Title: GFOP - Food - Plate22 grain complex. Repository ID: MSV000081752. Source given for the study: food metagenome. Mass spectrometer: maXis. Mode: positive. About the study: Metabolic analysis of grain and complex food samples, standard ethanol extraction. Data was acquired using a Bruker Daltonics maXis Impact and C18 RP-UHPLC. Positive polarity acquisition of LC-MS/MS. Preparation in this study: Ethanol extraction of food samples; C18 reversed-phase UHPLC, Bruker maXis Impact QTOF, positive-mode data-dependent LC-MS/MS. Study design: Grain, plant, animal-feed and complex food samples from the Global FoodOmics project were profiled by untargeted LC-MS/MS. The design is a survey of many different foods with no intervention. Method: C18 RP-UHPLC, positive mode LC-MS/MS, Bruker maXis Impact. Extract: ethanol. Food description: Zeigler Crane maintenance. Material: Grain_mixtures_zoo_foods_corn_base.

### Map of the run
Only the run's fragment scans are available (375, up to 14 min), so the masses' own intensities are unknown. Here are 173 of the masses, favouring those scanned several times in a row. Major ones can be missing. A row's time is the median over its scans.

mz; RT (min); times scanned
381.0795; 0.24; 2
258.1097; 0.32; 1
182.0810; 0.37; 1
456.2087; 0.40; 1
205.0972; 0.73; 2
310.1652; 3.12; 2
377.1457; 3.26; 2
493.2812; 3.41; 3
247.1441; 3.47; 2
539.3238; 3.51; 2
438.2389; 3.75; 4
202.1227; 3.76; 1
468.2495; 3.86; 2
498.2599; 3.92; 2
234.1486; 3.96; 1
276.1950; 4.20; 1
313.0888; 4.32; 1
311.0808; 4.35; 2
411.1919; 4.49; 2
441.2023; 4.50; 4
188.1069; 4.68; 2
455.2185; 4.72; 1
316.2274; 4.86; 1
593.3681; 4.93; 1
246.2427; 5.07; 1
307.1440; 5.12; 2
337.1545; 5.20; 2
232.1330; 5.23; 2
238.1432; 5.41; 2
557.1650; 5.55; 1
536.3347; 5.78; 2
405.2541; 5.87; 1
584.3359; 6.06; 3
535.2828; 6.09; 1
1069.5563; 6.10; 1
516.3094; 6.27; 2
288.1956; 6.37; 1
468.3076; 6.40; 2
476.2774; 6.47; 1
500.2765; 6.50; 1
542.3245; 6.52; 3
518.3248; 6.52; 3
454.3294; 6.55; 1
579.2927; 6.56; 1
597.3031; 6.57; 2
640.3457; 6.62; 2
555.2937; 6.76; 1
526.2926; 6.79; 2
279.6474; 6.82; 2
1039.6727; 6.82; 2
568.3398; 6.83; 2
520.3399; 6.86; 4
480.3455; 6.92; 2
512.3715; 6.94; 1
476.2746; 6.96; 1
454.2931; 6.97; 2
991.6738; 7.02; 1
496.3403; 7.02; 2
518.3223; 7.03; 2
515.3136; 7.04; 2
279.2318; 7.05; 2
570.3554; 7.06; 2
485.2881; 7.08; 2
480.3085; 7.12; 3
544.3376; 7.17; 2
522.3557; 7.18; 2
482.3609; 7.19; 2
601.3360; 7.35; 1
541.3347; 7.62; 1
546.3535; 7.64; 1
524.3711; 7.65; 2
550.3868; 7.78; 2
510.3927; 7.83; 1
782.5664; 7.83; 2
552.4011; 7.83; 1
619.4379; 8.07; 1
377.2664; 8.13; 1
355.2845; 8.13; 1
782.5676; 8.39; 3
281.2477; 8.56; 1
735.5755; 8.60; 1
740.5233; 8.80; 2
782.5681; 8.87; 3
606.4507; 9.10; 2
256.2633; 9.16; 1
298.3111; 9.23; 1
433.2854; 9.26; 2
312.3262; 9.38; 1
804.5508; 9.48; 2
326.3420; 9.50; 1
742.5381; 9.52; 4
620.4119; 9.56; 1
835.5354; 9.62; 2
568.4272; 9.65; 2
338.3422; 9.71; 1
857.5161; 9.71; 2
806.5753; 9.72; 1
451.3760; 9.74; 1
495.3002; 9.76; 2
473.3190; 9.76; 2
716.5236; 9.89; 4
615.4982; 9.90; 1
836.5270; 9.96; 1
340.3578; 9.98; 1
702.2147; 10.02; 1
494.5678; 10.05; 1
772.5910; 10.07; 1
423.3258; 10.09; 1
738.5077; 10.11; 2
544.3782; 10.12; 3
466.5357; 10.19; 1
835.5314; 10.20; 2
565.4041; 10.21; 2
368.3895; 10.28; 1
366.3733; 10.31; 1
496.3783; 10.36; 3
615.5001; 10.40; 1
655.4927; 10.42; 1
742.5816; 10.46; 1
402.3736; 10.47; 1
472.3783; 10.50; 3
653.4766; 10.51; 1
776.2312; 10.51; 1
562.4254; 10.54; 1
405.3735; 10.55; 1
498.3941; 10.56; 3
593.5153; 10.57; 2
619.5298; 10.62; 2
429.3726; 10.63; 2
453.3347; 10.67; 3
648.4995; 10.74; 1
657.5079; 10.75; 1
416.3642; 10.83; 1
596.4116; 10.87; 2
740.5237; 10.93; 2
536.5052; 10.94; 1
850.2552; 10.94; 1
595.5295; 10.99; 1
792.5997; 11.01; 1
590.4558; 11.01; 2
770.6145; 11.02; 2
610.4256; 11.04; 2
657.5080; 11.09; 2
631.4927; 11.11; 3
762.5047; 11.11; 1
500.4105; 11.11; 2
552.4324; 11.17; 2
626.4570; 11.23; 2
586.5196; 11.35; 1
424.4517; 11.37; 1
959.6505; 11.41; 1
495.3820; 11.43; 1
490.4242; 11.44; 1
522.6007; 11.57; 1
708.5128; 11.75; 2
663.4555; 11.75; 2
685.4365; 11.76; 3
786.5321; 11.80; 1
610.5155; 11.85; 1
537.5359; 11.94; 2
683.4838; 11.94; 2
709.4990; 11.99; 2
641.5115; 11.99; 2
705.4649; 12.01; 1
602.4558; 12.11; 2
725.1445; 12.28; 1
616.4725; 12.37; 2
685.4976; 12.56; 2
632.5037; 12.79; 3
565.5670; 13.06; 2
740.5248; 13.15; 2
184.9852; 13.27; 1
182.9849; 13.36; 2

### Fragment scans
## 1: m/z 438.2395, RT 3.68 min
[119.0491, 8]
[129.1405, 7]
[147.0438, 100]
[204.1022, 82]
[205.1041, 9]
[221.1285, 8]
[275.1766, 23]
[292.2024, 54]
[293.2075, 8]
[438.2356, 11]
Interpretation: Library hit: Dicoumaroyl Spermidine; C25H31N3O4; [M+H]+; O=C(C=Cc1ccc(O)cc1)NCCCCNCCCNC(=O)C=Cc1ccc(O)cc1. Regioisomers cannot be ruled out by MS2. Belongs to Benzene and substituted derivatives.
Peak assignments:
- 119.0491: C8H7O+
- 147.0438: C9H7O2+ coumaroyl acylium
- 204.1022: C12H14NO2+
- 221.1285: C12H17N2O2+
- 292.2024: C16H26N3O2+
- 438.2356: C25H32N3O4+ (precursor)

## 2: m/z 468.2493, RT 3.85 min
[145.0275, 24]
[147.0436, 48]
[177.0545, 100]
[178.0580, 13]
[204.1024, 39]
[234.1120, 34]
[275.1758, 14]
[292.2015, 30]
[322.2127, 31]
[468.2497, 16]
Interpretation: Tentatively COc1cc(C=CC(=O)NCCCCN(CCCN)C(=O)C=Cc2ccc(O)cc2)ccc1O or a related isomer (C26H33N3O5, [M+H]+). Estimated probability 0.53.
Ranked candidates for C26H33N3O5 [M+H]+:
- 12% COc1cc(C=CC(=O)NCCCCN(CCCN)C(=O)C=Cc2ccc(O)cc2)ccc1O
- 11% COc1cc(C=CC(=O)NCCCCNCCCNC(=O)C=Cc2ccc(O)cc2)ccc1O
- 10% COc1cc(C=CC(=O)N(CCCCN)CCCNC(=O)C=Cc2ccc(O)cc2)ccc1O
- 5% COc1cc(C=CC(=O)NCCCNCCCCNC(=O)C=Cc2ccc(O)cc2)ccc1O
- 62% none of these
Peak assignments:
- 145.0275: C9H5O2+
- 147.0436: C9H7O2+
- 177.0545: C10H9O3+
- 204.1024: C12H14NO2+
- 234.1120: C13H16NO3+
- 275.1758: C16H23N2O2+
- 292.2015: C16H26N3O2+
- 322.2127: C17H28N3O3+
- 468.2497: C26H34N3O5+ (precursor)

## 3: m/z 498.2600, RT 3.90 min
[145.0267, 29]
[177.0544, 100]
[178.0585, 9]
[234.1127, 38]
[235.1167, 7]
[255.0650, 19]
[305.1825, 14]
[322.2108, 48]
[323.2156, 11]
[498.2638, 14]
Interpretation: Di-feruloyl-spermidine, C27H35N3O6, [M+H]+, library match (level 2). SMILES COc1cc(C=CC(=O)NCCCCNCCCNC(=O)C=Cc2ccc(O)c(OC)c2)ccc1O.
Peak assignments:
- 177.0544: C10H9O3+ feruloyl acylium
- 234.1127: C13H16NO3+
- 498.2638: C27H36N3O6+ (precursor)

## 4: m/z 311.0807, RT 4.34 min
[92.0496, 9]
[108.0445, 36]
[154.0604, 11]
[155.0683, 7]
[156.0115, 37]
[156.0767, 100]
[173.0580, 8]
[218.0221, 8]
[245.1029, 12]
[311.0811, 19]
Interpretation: [M+H]+ of C12H14N4O4S, probably Sulfadimethoxine, COc1cc(NS(=O)(=O)c2ccc(N)cc2)nc(OC)n1. Estimated probability 0.79.
Ranked candidates for C12H14N4O4S [M+H]+:
- 79% Sulfadimethoxine, COc1cc(NS(=O)(=O)c2ccc(N)cc2)nc(OC)n1
- 9% sulphamoprine, COc1cc(OC)nc(NS(=O)(=O)c2ccc(N)cc2)n1
- 5% Sulfadoxine, COc1ncnc(NS(=O)(=O)c2ccc(N)cc2)c1OC
- 7% none of these
Peak assignments:
- 92.0496: C6H6N+
- 108.0445: C6H6NO+
- 154.0604: C6H8N3O2+
- 156.0115: C6H6NO2S+
- 156.0767: C6H10N3O2+
- 218.0221: C6H8N3O4S+ loss of C6H7N
- 245.1029: C12H13N4O2+ loss of H2O2S
- 311.0811: C12H15N4O4S+ (precursor)

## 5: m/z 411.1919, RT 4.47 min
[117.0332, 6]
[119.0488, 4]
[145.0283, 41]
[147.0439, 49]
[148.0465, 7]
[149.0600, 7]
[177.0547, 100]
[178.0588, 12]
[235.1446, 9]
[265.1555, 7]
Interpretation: [M+H]+ of C23H26N2O5, probably COc1cc(C=CC(=O)NCCCCNC(=O)C=Cc2ccc(O)cc2)ccc1O. Estimated probability 0.72. Likely class: Cinnamic acids and derivatives.
Ranked candidates for C23H26N2O5 [M+H]+:
- 72% COc1cc(C=CC(=O)NCCCCNC(=O)C=Cc2ccc(O)cc2)ccc1O
- 4% Coumaroyl feruloylputrescine, COc1cc(C=CC(=O)N(CCCCN)C(=O)C=Cc2ccc(O)cc2)ccc1O
- 24% none of these
Peak assignments:
- 117.0332: C8H5O+
- 119.0488: C8H7O+
- 145.0283: C9H5O2+
- 147.0439: C9H7O2+ coumaroyl acylium
- 149.0600: C9H9O2+
- 177.0547: C10H9O3+ feruloyl acylium
- 235.1446: C13H19N2O2+
- 265.1555: C14H21N2O3+

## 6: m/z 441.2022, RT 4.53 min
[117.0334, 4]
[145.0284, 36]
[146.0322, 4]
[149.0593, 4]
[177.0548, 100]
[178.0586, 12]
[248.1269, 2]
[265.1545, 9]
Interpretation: C24H28N2O6, seen as [M+H]+. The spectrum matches Diferuloyl putrescine, C(CCCNC(=O)C=Cc1ccc(O)c(OC)c1)NC(=O)C=Cc1ccc(O)c(OC)c1 (MSI level 2). No standard was run, so an isomer is possible.
Peak assignments:
- 117.0334: C8H5O+
- 145.0284: C9H5O2+
- 149.0593: C9H9O2+
- 177.0548: C10H9O3+ feruloyl acylium
- 265.1545: C14H21N2O3+

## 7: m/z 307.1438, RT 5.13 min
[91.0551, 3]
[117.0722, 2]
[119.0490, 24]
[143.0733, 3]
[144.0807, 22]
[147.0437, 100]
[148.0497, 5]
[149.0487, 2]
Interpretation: Tentatively O=C(C=Cc1ccc(O)cc1)NCCc1c[nH]c2ccccc12 (C19H18N2O2, [M+H]+). Estimated probability 0.57. Likely class: Indoles and derivatives.
Ranked candidates for C19H18N2O2 [M+H]+:
- 57% O=C(C=Cc1ccc(O)cc1)NCCc1c[nH]c2ccccc12
- 3% O=C(C=Cc1ccc(O)cc1)NCCc1cc2ccccc2[nH]1
- 40% none of these
Peak assignments:
- 119.0490: C8H7O+
- 144.0807: C10H10N+
- 147.0437: C9H7O2+

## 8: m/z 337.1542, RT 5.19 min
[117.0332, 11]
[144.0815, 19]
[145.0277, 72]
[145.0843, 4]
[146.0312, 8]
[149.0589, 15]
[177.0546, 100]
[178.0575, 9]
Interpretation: [M+H]+ of C20H20N2O3, probably COc1cc(C=CC(=O)NCCc2c[nH]c3ccccc23)ccc1O. Estimated probability 0.75.
Ranked candidates for C20H20N2O3 [M+H]+:
- 75% COc1cc(C=CC(=O)NCCc2c[nH]c3ccccc23)ccc1O
- 25% none of these
Peak assignments:
- 117.0332: C8H5O+
- 144.0815: C10H10N+
- 145.0277: C9H5O2+
- 149.0589: C9H9O2+
- 177.0546: C10H9O3+ feruloyl acylium

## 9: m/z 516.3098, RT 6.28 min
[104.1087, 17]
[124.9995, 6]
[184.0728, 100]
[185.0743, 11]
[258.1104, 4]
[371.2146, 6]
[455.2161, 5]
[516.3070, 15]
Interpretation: [M+H]+ of LPC 18:4, C26H46NO7P. Estimated probability 0.91.
Peak assignments:
- 124.9995: C2H6O4P+
- 184.0728: C5H15NO4P+
- 258.1104: C8H21NO6P+
- 516.3070: C26H47NO7P+ (precursor)

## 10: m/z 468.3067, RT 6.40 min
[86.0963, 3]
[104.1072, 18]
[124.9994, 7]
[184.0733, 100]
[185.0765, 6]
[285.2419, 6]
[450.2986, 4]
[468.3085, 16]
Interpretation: [M+H]+ of LPC 14:0, C22H46NO7P (rule-based lipid annotation). The spectrum gives chain length, not branching or attachment site.
Peak assignments:
- 104.1072: C5H14NO+
- 124.9994: C2H6O4P+
- 184.0733: C5H15NO4P+
- 285.2419: C17H33O3+
- 450.2986: C22H45NO6P+ loss of H2O
- 468.3085: C22H47NO7P+ (precursor)

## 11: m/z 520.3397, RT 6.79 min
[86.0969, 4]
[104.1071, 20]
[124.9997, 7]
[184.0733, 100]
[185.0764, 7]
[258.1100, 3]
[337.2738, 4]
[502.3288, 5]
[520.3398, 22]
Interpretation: Fragments are those of a lysophosphatidylcholine. Mass fits LPC 18:2, C26H50NO7P, as [M+H]+.
Peak assignments:
- 104.1071: C5H14NO+
- 124.9997: C2H6O4P+
- 184.0733: C5H15NO4P+
- 502.3288: C26H49NO6P+ loss of H2O
- 520.3398: C26H51NO7P+ (precursor)

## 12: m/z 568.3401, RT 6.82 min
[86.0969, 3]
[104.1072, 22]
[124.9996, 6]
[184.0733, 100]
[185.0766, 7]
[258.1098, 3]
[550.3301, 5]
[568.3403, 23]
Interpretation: [M+H]+ of LPC 22:6, C30H50NO7P (rule-based lipid annotation).
Peak assignments:
- 104.1072: C5H14NO+
- 124.9996: C2H6O4P+
- 184.0733: C5H15NO4P+
- 550.3301: C30H49NO6P+ loss of H2O
- 568.3403: C30H51NO7P+ (precursor)

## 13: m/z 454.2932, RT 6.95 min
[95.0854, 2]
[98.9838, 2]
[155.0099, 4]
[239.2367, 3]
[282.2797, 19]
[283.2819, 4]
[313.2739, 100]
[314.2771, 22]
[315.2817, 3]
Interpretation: LPE 16:0, C21H44NO7P, [M+H]+; lysophosphatidylethanolamine by its class-specific fragments. Branching and the place of the chain on the backbone are not determined.
Peak assignments:
- 282.2797: C18H36NO+
- 313.2739: C19H37O3+

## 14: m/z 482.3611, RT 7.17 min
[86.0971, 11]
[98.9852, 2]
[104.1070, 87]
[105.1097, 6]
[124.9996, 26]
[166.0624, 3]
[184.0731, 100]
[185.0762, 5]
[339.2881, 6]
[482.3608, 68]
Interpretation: LPC O-16:0, C24H52NO6P, [M+H]+ (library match). Branching and the place of the chain on the backbone are not determined.
Peak assignments:
- 86.0971: C5H12N+
- 104.1070: C5H14NO+
- 124.9996: C2H6O4P+
- 166.0624: C5H13NO3P+
- 184.0731: C5H15NO4P+
- 482.3608: C24H53NO6P+ (precursor)

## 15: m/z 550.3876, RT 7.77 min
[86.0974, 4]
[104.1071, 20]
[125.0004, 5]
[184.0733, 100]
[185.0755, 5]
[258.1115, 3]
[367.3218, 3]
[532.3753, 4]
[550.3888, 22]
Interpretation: [M+H]+ of LPC 20:1, C28H56NO7P (rule-based lipid annotation).
Peak assignments:
- 104.1071: C5H14NO+
- 125.0004: C2H6O4P+
- 184.0733: C5H15NO4P+
- 532.3753: C28H55NO6P+ loss of H2O
- 550.3888: C28H57NO7P+ (precursor)

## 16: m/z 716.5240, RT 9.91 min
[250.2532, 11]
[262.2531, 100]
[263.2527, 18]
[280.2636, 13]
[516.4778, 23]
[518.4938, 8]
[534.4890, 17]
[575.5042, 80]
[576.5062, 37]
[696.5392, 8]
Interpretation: [M+H]+ of PE 34:2, C39H74NO8P (rule-based lipid annotation). Only the total of carbons and double bonds is known.
Peak assignments:
- 250.2532: C17H32N+
- 262.2531: C18H32N+
- 280.2636: C18H34NO+
- 516.4778: C34H62NO2+
- 518.4938: C34H64NO2+
- 534.4890: C34H64NO3+
- 575.5042: C37H67O4+

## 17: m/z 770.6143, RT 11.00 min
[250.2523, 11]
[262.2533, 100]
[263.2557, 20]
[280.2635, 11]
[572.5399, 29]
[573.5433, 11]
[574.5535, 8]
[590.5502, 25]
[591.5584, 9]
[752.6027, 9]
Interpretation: [M+H]+ of HexCer 38:2;O3, C44H83NO9. Estimated probability 0.99.
Peak assignments:
- 250.2523: C17H32N+
- 262.2533: C18H32N+
- 280.2635: C18H34NO+
- 572.5399: C38H70NO2+
- 574.5535: C38H72NO2+
- 590.5502: C38H72NO3+
- 752.6027: C44H82NO8+ loss of H2O

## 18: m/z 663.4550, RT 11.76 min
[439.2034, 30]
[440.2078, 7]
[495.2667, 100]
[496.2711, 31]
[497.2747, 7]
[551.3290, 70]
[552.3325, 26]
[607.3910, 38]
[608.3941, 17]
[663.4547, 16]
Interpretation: Neutral formula C42H63O4P ([M+H]+); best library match Tris(2,4-di-tert-butylphenyl)phosphate, SMILES CC(C)(C)c1ccc(OP(=O)(Oc2ccc(C(C)(C)C)cc2C(C)(C)C)Oc2ccc(C(C)(C)C)cc2C(C)(C)C)c(C(C)(C)C)c1. A positional isomer or stereoisomer could give the same spectrum.
Peak assignments:
- 439.2034: C26H32O4P+
- 495.2667: C30H40O4P+
- 551.3290: C34H48O4P+
- 607.3910: C38H56O4P+ loss of C4H8
- 663.4547: C42H64O4P+ (precursor)

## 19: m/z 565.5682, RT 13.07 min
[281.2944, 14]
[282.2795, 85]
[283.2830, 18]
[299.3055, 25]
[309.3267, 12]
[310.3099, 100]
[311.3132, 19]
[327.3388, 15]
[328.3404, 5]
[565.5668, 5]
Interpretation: Likely N-[2-(hexadecanoylamino)ethyl]octadecanamide, CCCCCCCCCCCCCCCCCC(=O)NCCNC(=O)CCCCCCCCCCCCCCC or a close isomer (C36H72N2O2, [M+H]+). Estimated probability 0.73. Likely class: Fatty Acyls.
Peak assignments:
- 281.2944: C18H37N2+
- 282.2795: C18H36NO+
- 299.3055: C18H39N2O+
- 309.3267: C20H41N2+
- 310.3099: C20H40NO+
- 565.5668: C36H73N2O2+ (precursor)

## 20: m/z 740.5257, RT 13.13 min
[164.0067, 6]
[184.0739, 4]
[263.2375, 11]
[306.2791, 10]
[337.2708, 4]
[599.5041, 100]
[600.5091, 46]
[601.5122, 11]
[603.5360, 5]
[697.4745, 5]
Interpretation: Level 3: PE 36:4 | C41H74NO8P | [M+H]+. Only the total of carbons and double bonds is known.
Peak assignments:
- 263.2375: C18H31O+
- 306.2791: C20H36NO+
- 599.5041: C39H67O4+
- 603.5360: C39H71O4+

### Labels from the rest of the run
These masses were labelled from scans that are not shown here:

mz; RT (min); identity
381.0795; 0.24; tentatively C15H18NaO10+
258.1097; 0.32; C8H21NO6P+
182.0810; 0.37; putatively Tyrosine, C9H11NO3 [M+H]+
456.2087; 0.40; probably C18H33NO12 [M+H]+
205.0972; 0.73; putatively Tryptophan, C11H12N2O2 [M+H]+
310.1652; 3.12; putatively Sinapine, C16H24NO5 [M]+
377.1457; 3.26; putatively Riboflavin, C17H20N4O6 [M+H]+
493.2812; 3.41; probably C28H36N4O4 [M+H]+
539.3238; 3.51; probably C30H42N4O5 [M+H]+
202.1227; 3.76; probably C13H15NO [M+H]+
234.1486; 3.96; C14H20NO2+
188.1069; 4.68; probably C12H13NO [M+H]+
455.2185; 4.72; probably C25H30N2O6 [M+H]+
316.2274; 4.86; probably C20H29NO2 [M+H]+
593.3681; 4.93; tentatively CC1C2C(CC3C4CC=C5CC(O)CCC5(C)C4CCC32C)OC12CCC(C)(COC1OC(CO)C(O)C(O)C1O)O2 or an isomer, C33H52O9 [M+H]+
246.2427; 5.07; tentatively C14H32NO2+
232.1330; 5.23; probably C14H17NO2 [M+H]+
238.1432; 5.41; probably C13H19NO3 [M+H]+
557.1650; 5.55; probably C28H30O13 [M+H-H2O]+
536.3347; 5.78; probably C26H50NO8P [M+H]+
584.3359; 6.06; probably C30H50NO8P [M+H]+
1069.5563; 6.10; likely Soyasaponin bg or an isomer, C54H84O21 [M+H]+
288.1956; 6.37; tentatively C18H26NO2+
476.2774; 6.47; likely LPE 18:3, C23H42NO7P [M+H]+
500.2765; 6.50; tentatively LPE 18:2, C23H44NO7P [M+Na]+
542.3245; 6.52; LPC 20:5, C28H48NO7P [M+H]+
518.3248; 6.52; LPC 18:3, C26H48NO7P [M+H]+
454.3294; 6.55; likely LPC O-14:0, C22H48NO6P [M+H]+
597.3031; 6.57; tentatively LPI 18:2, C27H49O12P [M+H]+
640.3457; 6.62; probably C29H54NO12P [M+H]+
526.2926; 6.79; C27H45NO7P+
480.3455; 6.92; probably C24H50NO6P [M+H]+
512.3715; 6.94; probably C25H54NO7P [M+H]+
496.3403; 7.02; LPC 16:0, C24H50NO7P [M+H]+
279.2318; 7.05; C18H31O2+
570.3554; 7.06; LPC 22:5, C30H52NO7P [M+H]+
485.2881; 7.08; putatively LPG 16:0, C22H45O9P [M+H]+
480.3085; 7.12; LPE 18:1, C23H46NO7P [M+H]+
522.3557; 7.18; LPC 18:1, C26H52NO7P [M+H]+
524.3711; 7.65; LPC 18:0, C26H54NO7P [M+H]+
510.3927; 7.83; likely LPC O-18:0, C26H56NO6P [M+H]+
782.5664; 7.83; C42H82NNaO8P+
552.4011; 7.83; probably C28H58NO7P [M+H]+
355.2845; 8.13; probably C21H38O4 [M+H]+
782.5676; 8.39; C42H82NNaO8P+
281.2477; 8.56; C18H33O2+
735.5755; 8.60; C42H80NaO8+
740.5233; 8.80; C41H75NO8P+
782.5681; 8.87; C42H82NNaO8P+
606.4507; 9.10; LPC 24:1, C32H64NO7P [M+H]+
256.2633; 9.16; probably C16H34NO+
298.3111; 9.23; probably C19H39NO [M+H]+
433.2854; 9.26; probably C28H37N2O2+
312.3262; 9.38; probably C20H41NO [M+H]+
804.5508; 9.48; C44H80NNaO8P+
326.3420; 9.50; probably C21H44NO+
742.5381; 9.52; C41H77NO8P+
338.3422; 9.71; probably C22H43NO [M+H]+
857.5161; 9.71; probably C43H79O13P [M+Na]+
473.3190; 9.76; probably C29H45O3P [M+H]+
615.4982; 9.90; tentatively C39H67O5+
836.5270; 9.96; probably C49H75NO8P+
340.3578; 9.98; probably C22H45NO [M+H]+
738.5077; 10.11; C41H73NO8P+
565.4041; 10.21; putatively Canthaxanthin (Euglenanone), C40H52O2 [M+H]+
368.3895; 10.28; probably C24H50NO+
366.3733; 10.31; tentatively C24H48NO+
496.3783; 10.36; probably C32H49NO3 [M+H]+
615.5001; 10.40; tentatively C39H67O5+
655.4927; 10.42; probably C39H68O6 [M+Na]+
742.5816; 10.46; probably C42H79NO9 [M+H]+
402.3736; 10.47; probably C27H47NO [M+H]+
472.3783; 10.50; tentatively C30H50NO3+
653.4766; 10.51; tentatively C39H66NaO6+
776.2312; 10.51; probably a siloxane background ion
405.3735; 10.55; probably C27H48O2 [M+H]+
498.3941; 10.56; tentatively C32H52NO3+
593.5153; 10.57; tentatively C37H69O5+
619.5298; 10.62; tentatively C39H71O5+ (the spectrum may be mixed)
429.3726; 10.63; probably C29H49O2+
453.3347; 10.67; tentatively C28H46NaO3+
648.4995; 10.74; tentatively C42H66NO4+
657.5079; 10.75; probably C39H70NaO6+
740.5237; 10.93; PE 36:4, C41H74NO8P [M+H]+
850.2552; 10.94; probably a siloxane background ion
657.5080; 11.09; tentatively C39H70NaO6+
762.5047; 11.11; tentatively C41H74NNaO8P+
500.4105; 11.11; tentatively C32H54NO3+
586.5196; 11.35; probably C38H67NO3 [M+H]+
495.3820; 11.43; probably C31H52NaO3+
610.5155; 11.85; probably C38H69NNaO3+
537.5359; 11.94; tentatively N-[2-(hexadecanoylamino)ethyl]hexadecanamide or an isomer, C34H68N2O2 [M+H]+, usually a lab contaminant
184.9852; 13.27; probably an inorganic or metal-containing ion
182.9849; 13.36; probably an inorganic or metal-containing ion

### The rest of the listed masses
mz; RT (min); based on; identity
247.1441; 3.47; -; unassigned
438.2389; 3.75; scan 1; putatively Dicoumaroyl Spermidine, C25H31N3O4 [M+H]+
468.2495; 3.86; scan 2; tentatively COc1cc(C=CC(=O)NCCCCN(CCCN)C(=O)C=Cc2ccc(O)cc2)ccc1O or an isomer, C26H33N3O5 [M+H]+
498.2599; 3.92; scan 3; putatively Di-feruloyl-spermidine, C27H35N3O6 [M+H]+
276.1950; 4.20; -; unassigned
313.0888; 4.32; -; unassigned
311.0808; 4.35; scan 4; likely Sulfadimethoxine, C12H14N4O4S [M+H]+, often an added standard
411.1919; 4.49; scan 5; likely COc1cc(C=CC(=O)NCCCCNC(=O)C=Cc2ccc(O)cc2)ccc1O, C23H26N2O5 [M+H]+
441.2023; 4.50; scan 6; putatively Diferuloyl putrescine, C24H28N2O6 [M+H]+
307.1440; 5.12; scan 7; tentatively O=C(C=Cc1ccc(O)cc1)NCCc1c[nH]c2ccccc12, C19H18N2O2 [M+H]+
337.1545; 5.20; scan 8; likely COc1cc(C=CC(=O)NCCc2c[nH]c3ccccc23)ccc1O, C20H20N2O3 [M+H]+
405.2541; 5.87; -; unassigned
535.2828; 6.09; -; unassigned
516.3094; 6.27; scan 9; LPC 18:4, C26H46NO7P [M+H]+
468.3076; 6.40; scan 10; LPC 14:0, C22H46NO7P [M+H]+
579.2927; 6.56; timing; probably [M+H-H2O]+ of the molecule that gives 597.3031 (tentatively LPI 18:2)
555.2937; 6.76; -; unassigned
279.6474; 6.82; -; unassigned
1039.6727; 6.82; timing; probably [2M+H]+ of the molecule that gives 520.3399 (LPC 18:2)
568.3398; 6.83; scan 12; LPC 22:6, C30H50NO7P [M+H]+
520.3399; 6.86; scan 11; LPC 18:2, C26H50NO7P [M+H]+
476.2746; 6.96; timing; probably [M+Na]+ of the molecule that gives 454.2931 (LPE 16:0)
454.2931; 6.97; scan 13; LPE 16:0, C21H44NO7P [M+H]+
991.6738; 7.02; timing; probably [2M+H]+ of the molecule that gives 496.3403 (LPC 16:0)
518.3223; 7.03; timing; probably [M+Na]+ of the molecule that gives 496.3403 (LPC 16:0)
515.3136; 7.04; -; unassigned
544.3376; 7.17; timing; probably [M+Na]+ of the molecule that gives 522.3557 (LPC 18:1)
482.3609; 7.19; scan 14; putatively LPC O-16:0, C24H52NO6P [M+H]+
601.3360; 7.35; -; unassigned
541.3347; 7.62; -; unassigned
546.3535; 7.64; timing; probably [M+Na]+ of the molecule that gives 524.3711 (LPC 18:0)
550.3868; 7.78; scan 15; LPC 20:1, C28H56NO7P [M+H]+
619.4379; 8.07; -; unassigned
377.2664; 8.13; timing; probably [M+Na]+ of the molecule that gives 355.2845 (C21H38O4)
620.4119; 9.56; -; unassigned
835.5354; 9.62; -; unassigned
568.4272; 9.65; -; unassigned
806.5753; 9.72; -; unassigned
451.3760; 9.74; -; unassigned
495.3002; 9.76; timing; probably [M+Na]+ of the molecule that gives 473.3190 (C29H45O3P)
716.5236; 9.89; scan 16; PE 34:2, C39H74NO8P [M+H]+
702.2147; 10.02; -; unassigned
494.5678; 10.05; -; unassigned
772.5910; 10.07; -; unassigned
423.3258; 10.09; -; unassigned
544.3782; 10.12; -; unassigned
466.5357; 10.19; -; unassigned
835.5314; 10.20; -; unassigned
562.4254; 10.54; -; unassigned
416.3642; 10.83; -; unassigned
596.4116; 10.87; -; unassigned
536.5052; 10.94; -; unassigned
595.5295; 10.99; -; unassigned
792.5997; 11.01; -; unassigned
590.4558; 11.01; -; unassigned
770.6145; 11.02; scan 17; HexCer 38:2;O3, C44H83NO9 [M+H]+
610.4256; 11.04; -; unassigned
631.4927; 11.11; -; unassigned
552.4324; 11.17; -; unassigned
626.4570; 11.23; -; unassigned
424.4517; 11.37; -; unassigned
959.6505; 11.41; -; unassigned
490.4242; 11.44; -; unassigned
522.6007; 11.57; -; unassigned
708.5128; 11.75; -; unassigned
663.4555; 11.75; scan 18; putatively Tris(2,4-di-tert-butylphenyl)phosphate, C42H63O4P [M+H]+, usually a lab contaminant
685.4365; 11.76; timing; probably [M+Na]+ of the molecule that gives 663.4555 (putatively Tris(2,4-di-tert-butylphenyl)phosphate), usually a lab contaminant
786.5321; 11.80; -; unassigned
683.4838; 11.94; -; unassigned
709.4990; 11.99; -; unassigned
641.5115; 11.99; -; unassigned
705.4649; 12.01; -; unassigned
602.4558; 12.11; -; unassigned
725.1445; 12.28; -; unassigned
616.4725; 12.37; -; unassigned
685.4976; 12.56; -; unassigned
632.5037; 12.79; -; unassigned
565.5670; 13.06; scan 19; likely N-[2-(hexadecanoylamino)ethyl]octadecanamide or an isomer, C36H72N2O2 [M+H]+, usually a lab contaminant
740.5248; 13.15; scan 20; PE 36:4, C41H74NO8P [M+H]+

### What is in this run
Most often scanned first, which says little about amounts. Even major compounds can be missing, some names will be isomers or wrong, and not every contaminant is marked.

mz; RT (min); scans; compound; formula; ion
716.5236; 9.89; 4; PE 34:2; C39H74NO8P; [M+H]+
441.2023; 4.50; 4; putatively Diferuloyl putrescine; C24H28N2O6; [M+H]+
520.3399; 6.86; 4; LPC 18:2; C26H50NO7P; [M+H]+
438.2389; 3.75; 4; putatively Dicoumaroyl Spermidine; C25H31N3O4; [M+H]+
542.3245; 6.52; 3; LPC 20:5; C28H48NO7P; [M+H]+
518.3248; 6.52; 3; LPC 18:3; C26H48NO7P; [M+H]+
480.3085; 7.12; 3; LPE 18:1; C23H46NO7P; [M+H]+
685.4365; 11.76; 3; putatively Tris(2,4-di-tert-butylphenyl)phosphate, usually a lab contaminant; C42H63O4P; probably [M+Na]+
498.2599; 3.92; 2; putatively Di-feruloyl-spermidine; C27H35N3O6; [M+H]+
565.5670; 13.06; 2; likely N-[2-(hexadecanoylamino)ethyl]octadecanamide or an isomer, usually a lab contaminant; C36H72N2O2; [M+H]+
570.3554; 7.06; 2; LPC 22:5; C30H52NO7P; [M+H]+
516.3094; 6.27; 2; LPC 18:4; C26H46NO7P; [M+H]+
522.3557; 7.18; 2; LPC 18:1; C26H52NO7P; [M+H]+
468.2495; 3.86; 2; tentatively COc1cc(C=CC(=O)NCCCCN(CCCN)C(=O)C=Cc2ccc(O)cc2)ccc1O or an isomer; C26H33N3O5; [M+H]+
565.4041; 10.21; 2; putatively Canthaxanthin (Euglenanone); C40H52O2; [M+H]+
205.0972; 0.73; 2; putatively Tryptophan; C11H12N2O2; [M+H]+
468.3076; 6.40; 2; LPC 14:0; C22H46NO7P; [M+H]+
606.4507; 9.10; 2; LPC 24:1; C32H64NO7P; [M+H]+
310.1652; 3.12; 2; putatively Sinapine; C16H24NO5; [M]+
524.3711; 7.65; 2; LPC 18:0; C26H54NO7P; [M+H]+
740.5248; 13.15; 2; PE 36:4; C41H74NO8P; [M+H]+
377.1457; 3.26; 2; putatively Riboflavin; C17H20N4O6; [M+H]+
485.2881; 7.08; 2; putatively LPG 16:0; C22H45O9P; [M+H]+
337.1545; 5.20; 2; likely COc1cc(C=CC(=O)NCCc2c[nH]c3ccccc23)ccc1O; C20H20N2O3; [M+H]+
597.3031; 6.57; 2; tentatively LPI 18:2; C27H49O12P; [M+H]+
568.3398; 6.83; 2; LPC 22:6; C30H50NO7P; [M+H]+
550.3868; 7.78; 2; LPC 20:1; C28H56NO7P; [M+H]+
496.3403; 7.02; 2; LPC 16:0; C24H50NO7P; [M+H]+
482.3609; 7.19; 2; putatively LPC O-16:0; C24H52NO6P; [M+H]+
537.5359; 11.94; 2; tentatively N-[2-(hexadecanoylamino)ethyl]hexadecanamide or an isomer, usually a lab contaminant; C34H68N2O2; [M+H]+
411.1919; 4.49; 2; likely COc1cc(C=CC(=O)NCCCCNC(=O)C=Cc2ccc(O)cc2)ccc1O; C23H26N2O5; [M+H]+
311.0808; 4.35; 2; likely Sulfadimethoxine, often an added standard; C12H14N4O4S; [M+H]+
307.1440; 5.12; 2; tentatively O=C(C=Cc1ccc(O)cc1)NCCc1c[nH]c2ccccc12; C19H18N2O2; [M+H]+
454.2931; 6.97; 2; LPE 16:0; C21H44NO7P; [M+H]+
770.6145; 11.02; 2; HexCer 38:2;O3; C44H83NO9; [M+H]+
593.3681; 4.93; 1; tentatively CC1C2C(CC3C4CC=C5CC(O)CCC5(C)C4CCC32C)OC12CCC(C)(COC1OC(CO)C(O)C(O)C1O)O2 or an isomer; C33H52O9; [M+H]+
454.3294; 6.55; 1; likely LPC O-14:0; C22H48NO6P; [M+H]+
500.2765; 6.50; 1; tentatively LPE 18:2; C23H44NO7P; [M+Na]+
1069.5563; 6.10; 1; likely Soyasaponin bg or an isomer; C54H84O21; [M+H]+
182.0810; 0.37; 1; putatively Tyrosine; C9H11NO3; [M+H]+
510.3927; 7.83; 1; likely LPC O-18:0; C26H56NO6P; [M+H]+
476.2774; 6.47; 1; likely LPE 18:3; C23H42NO7P; [M+H]+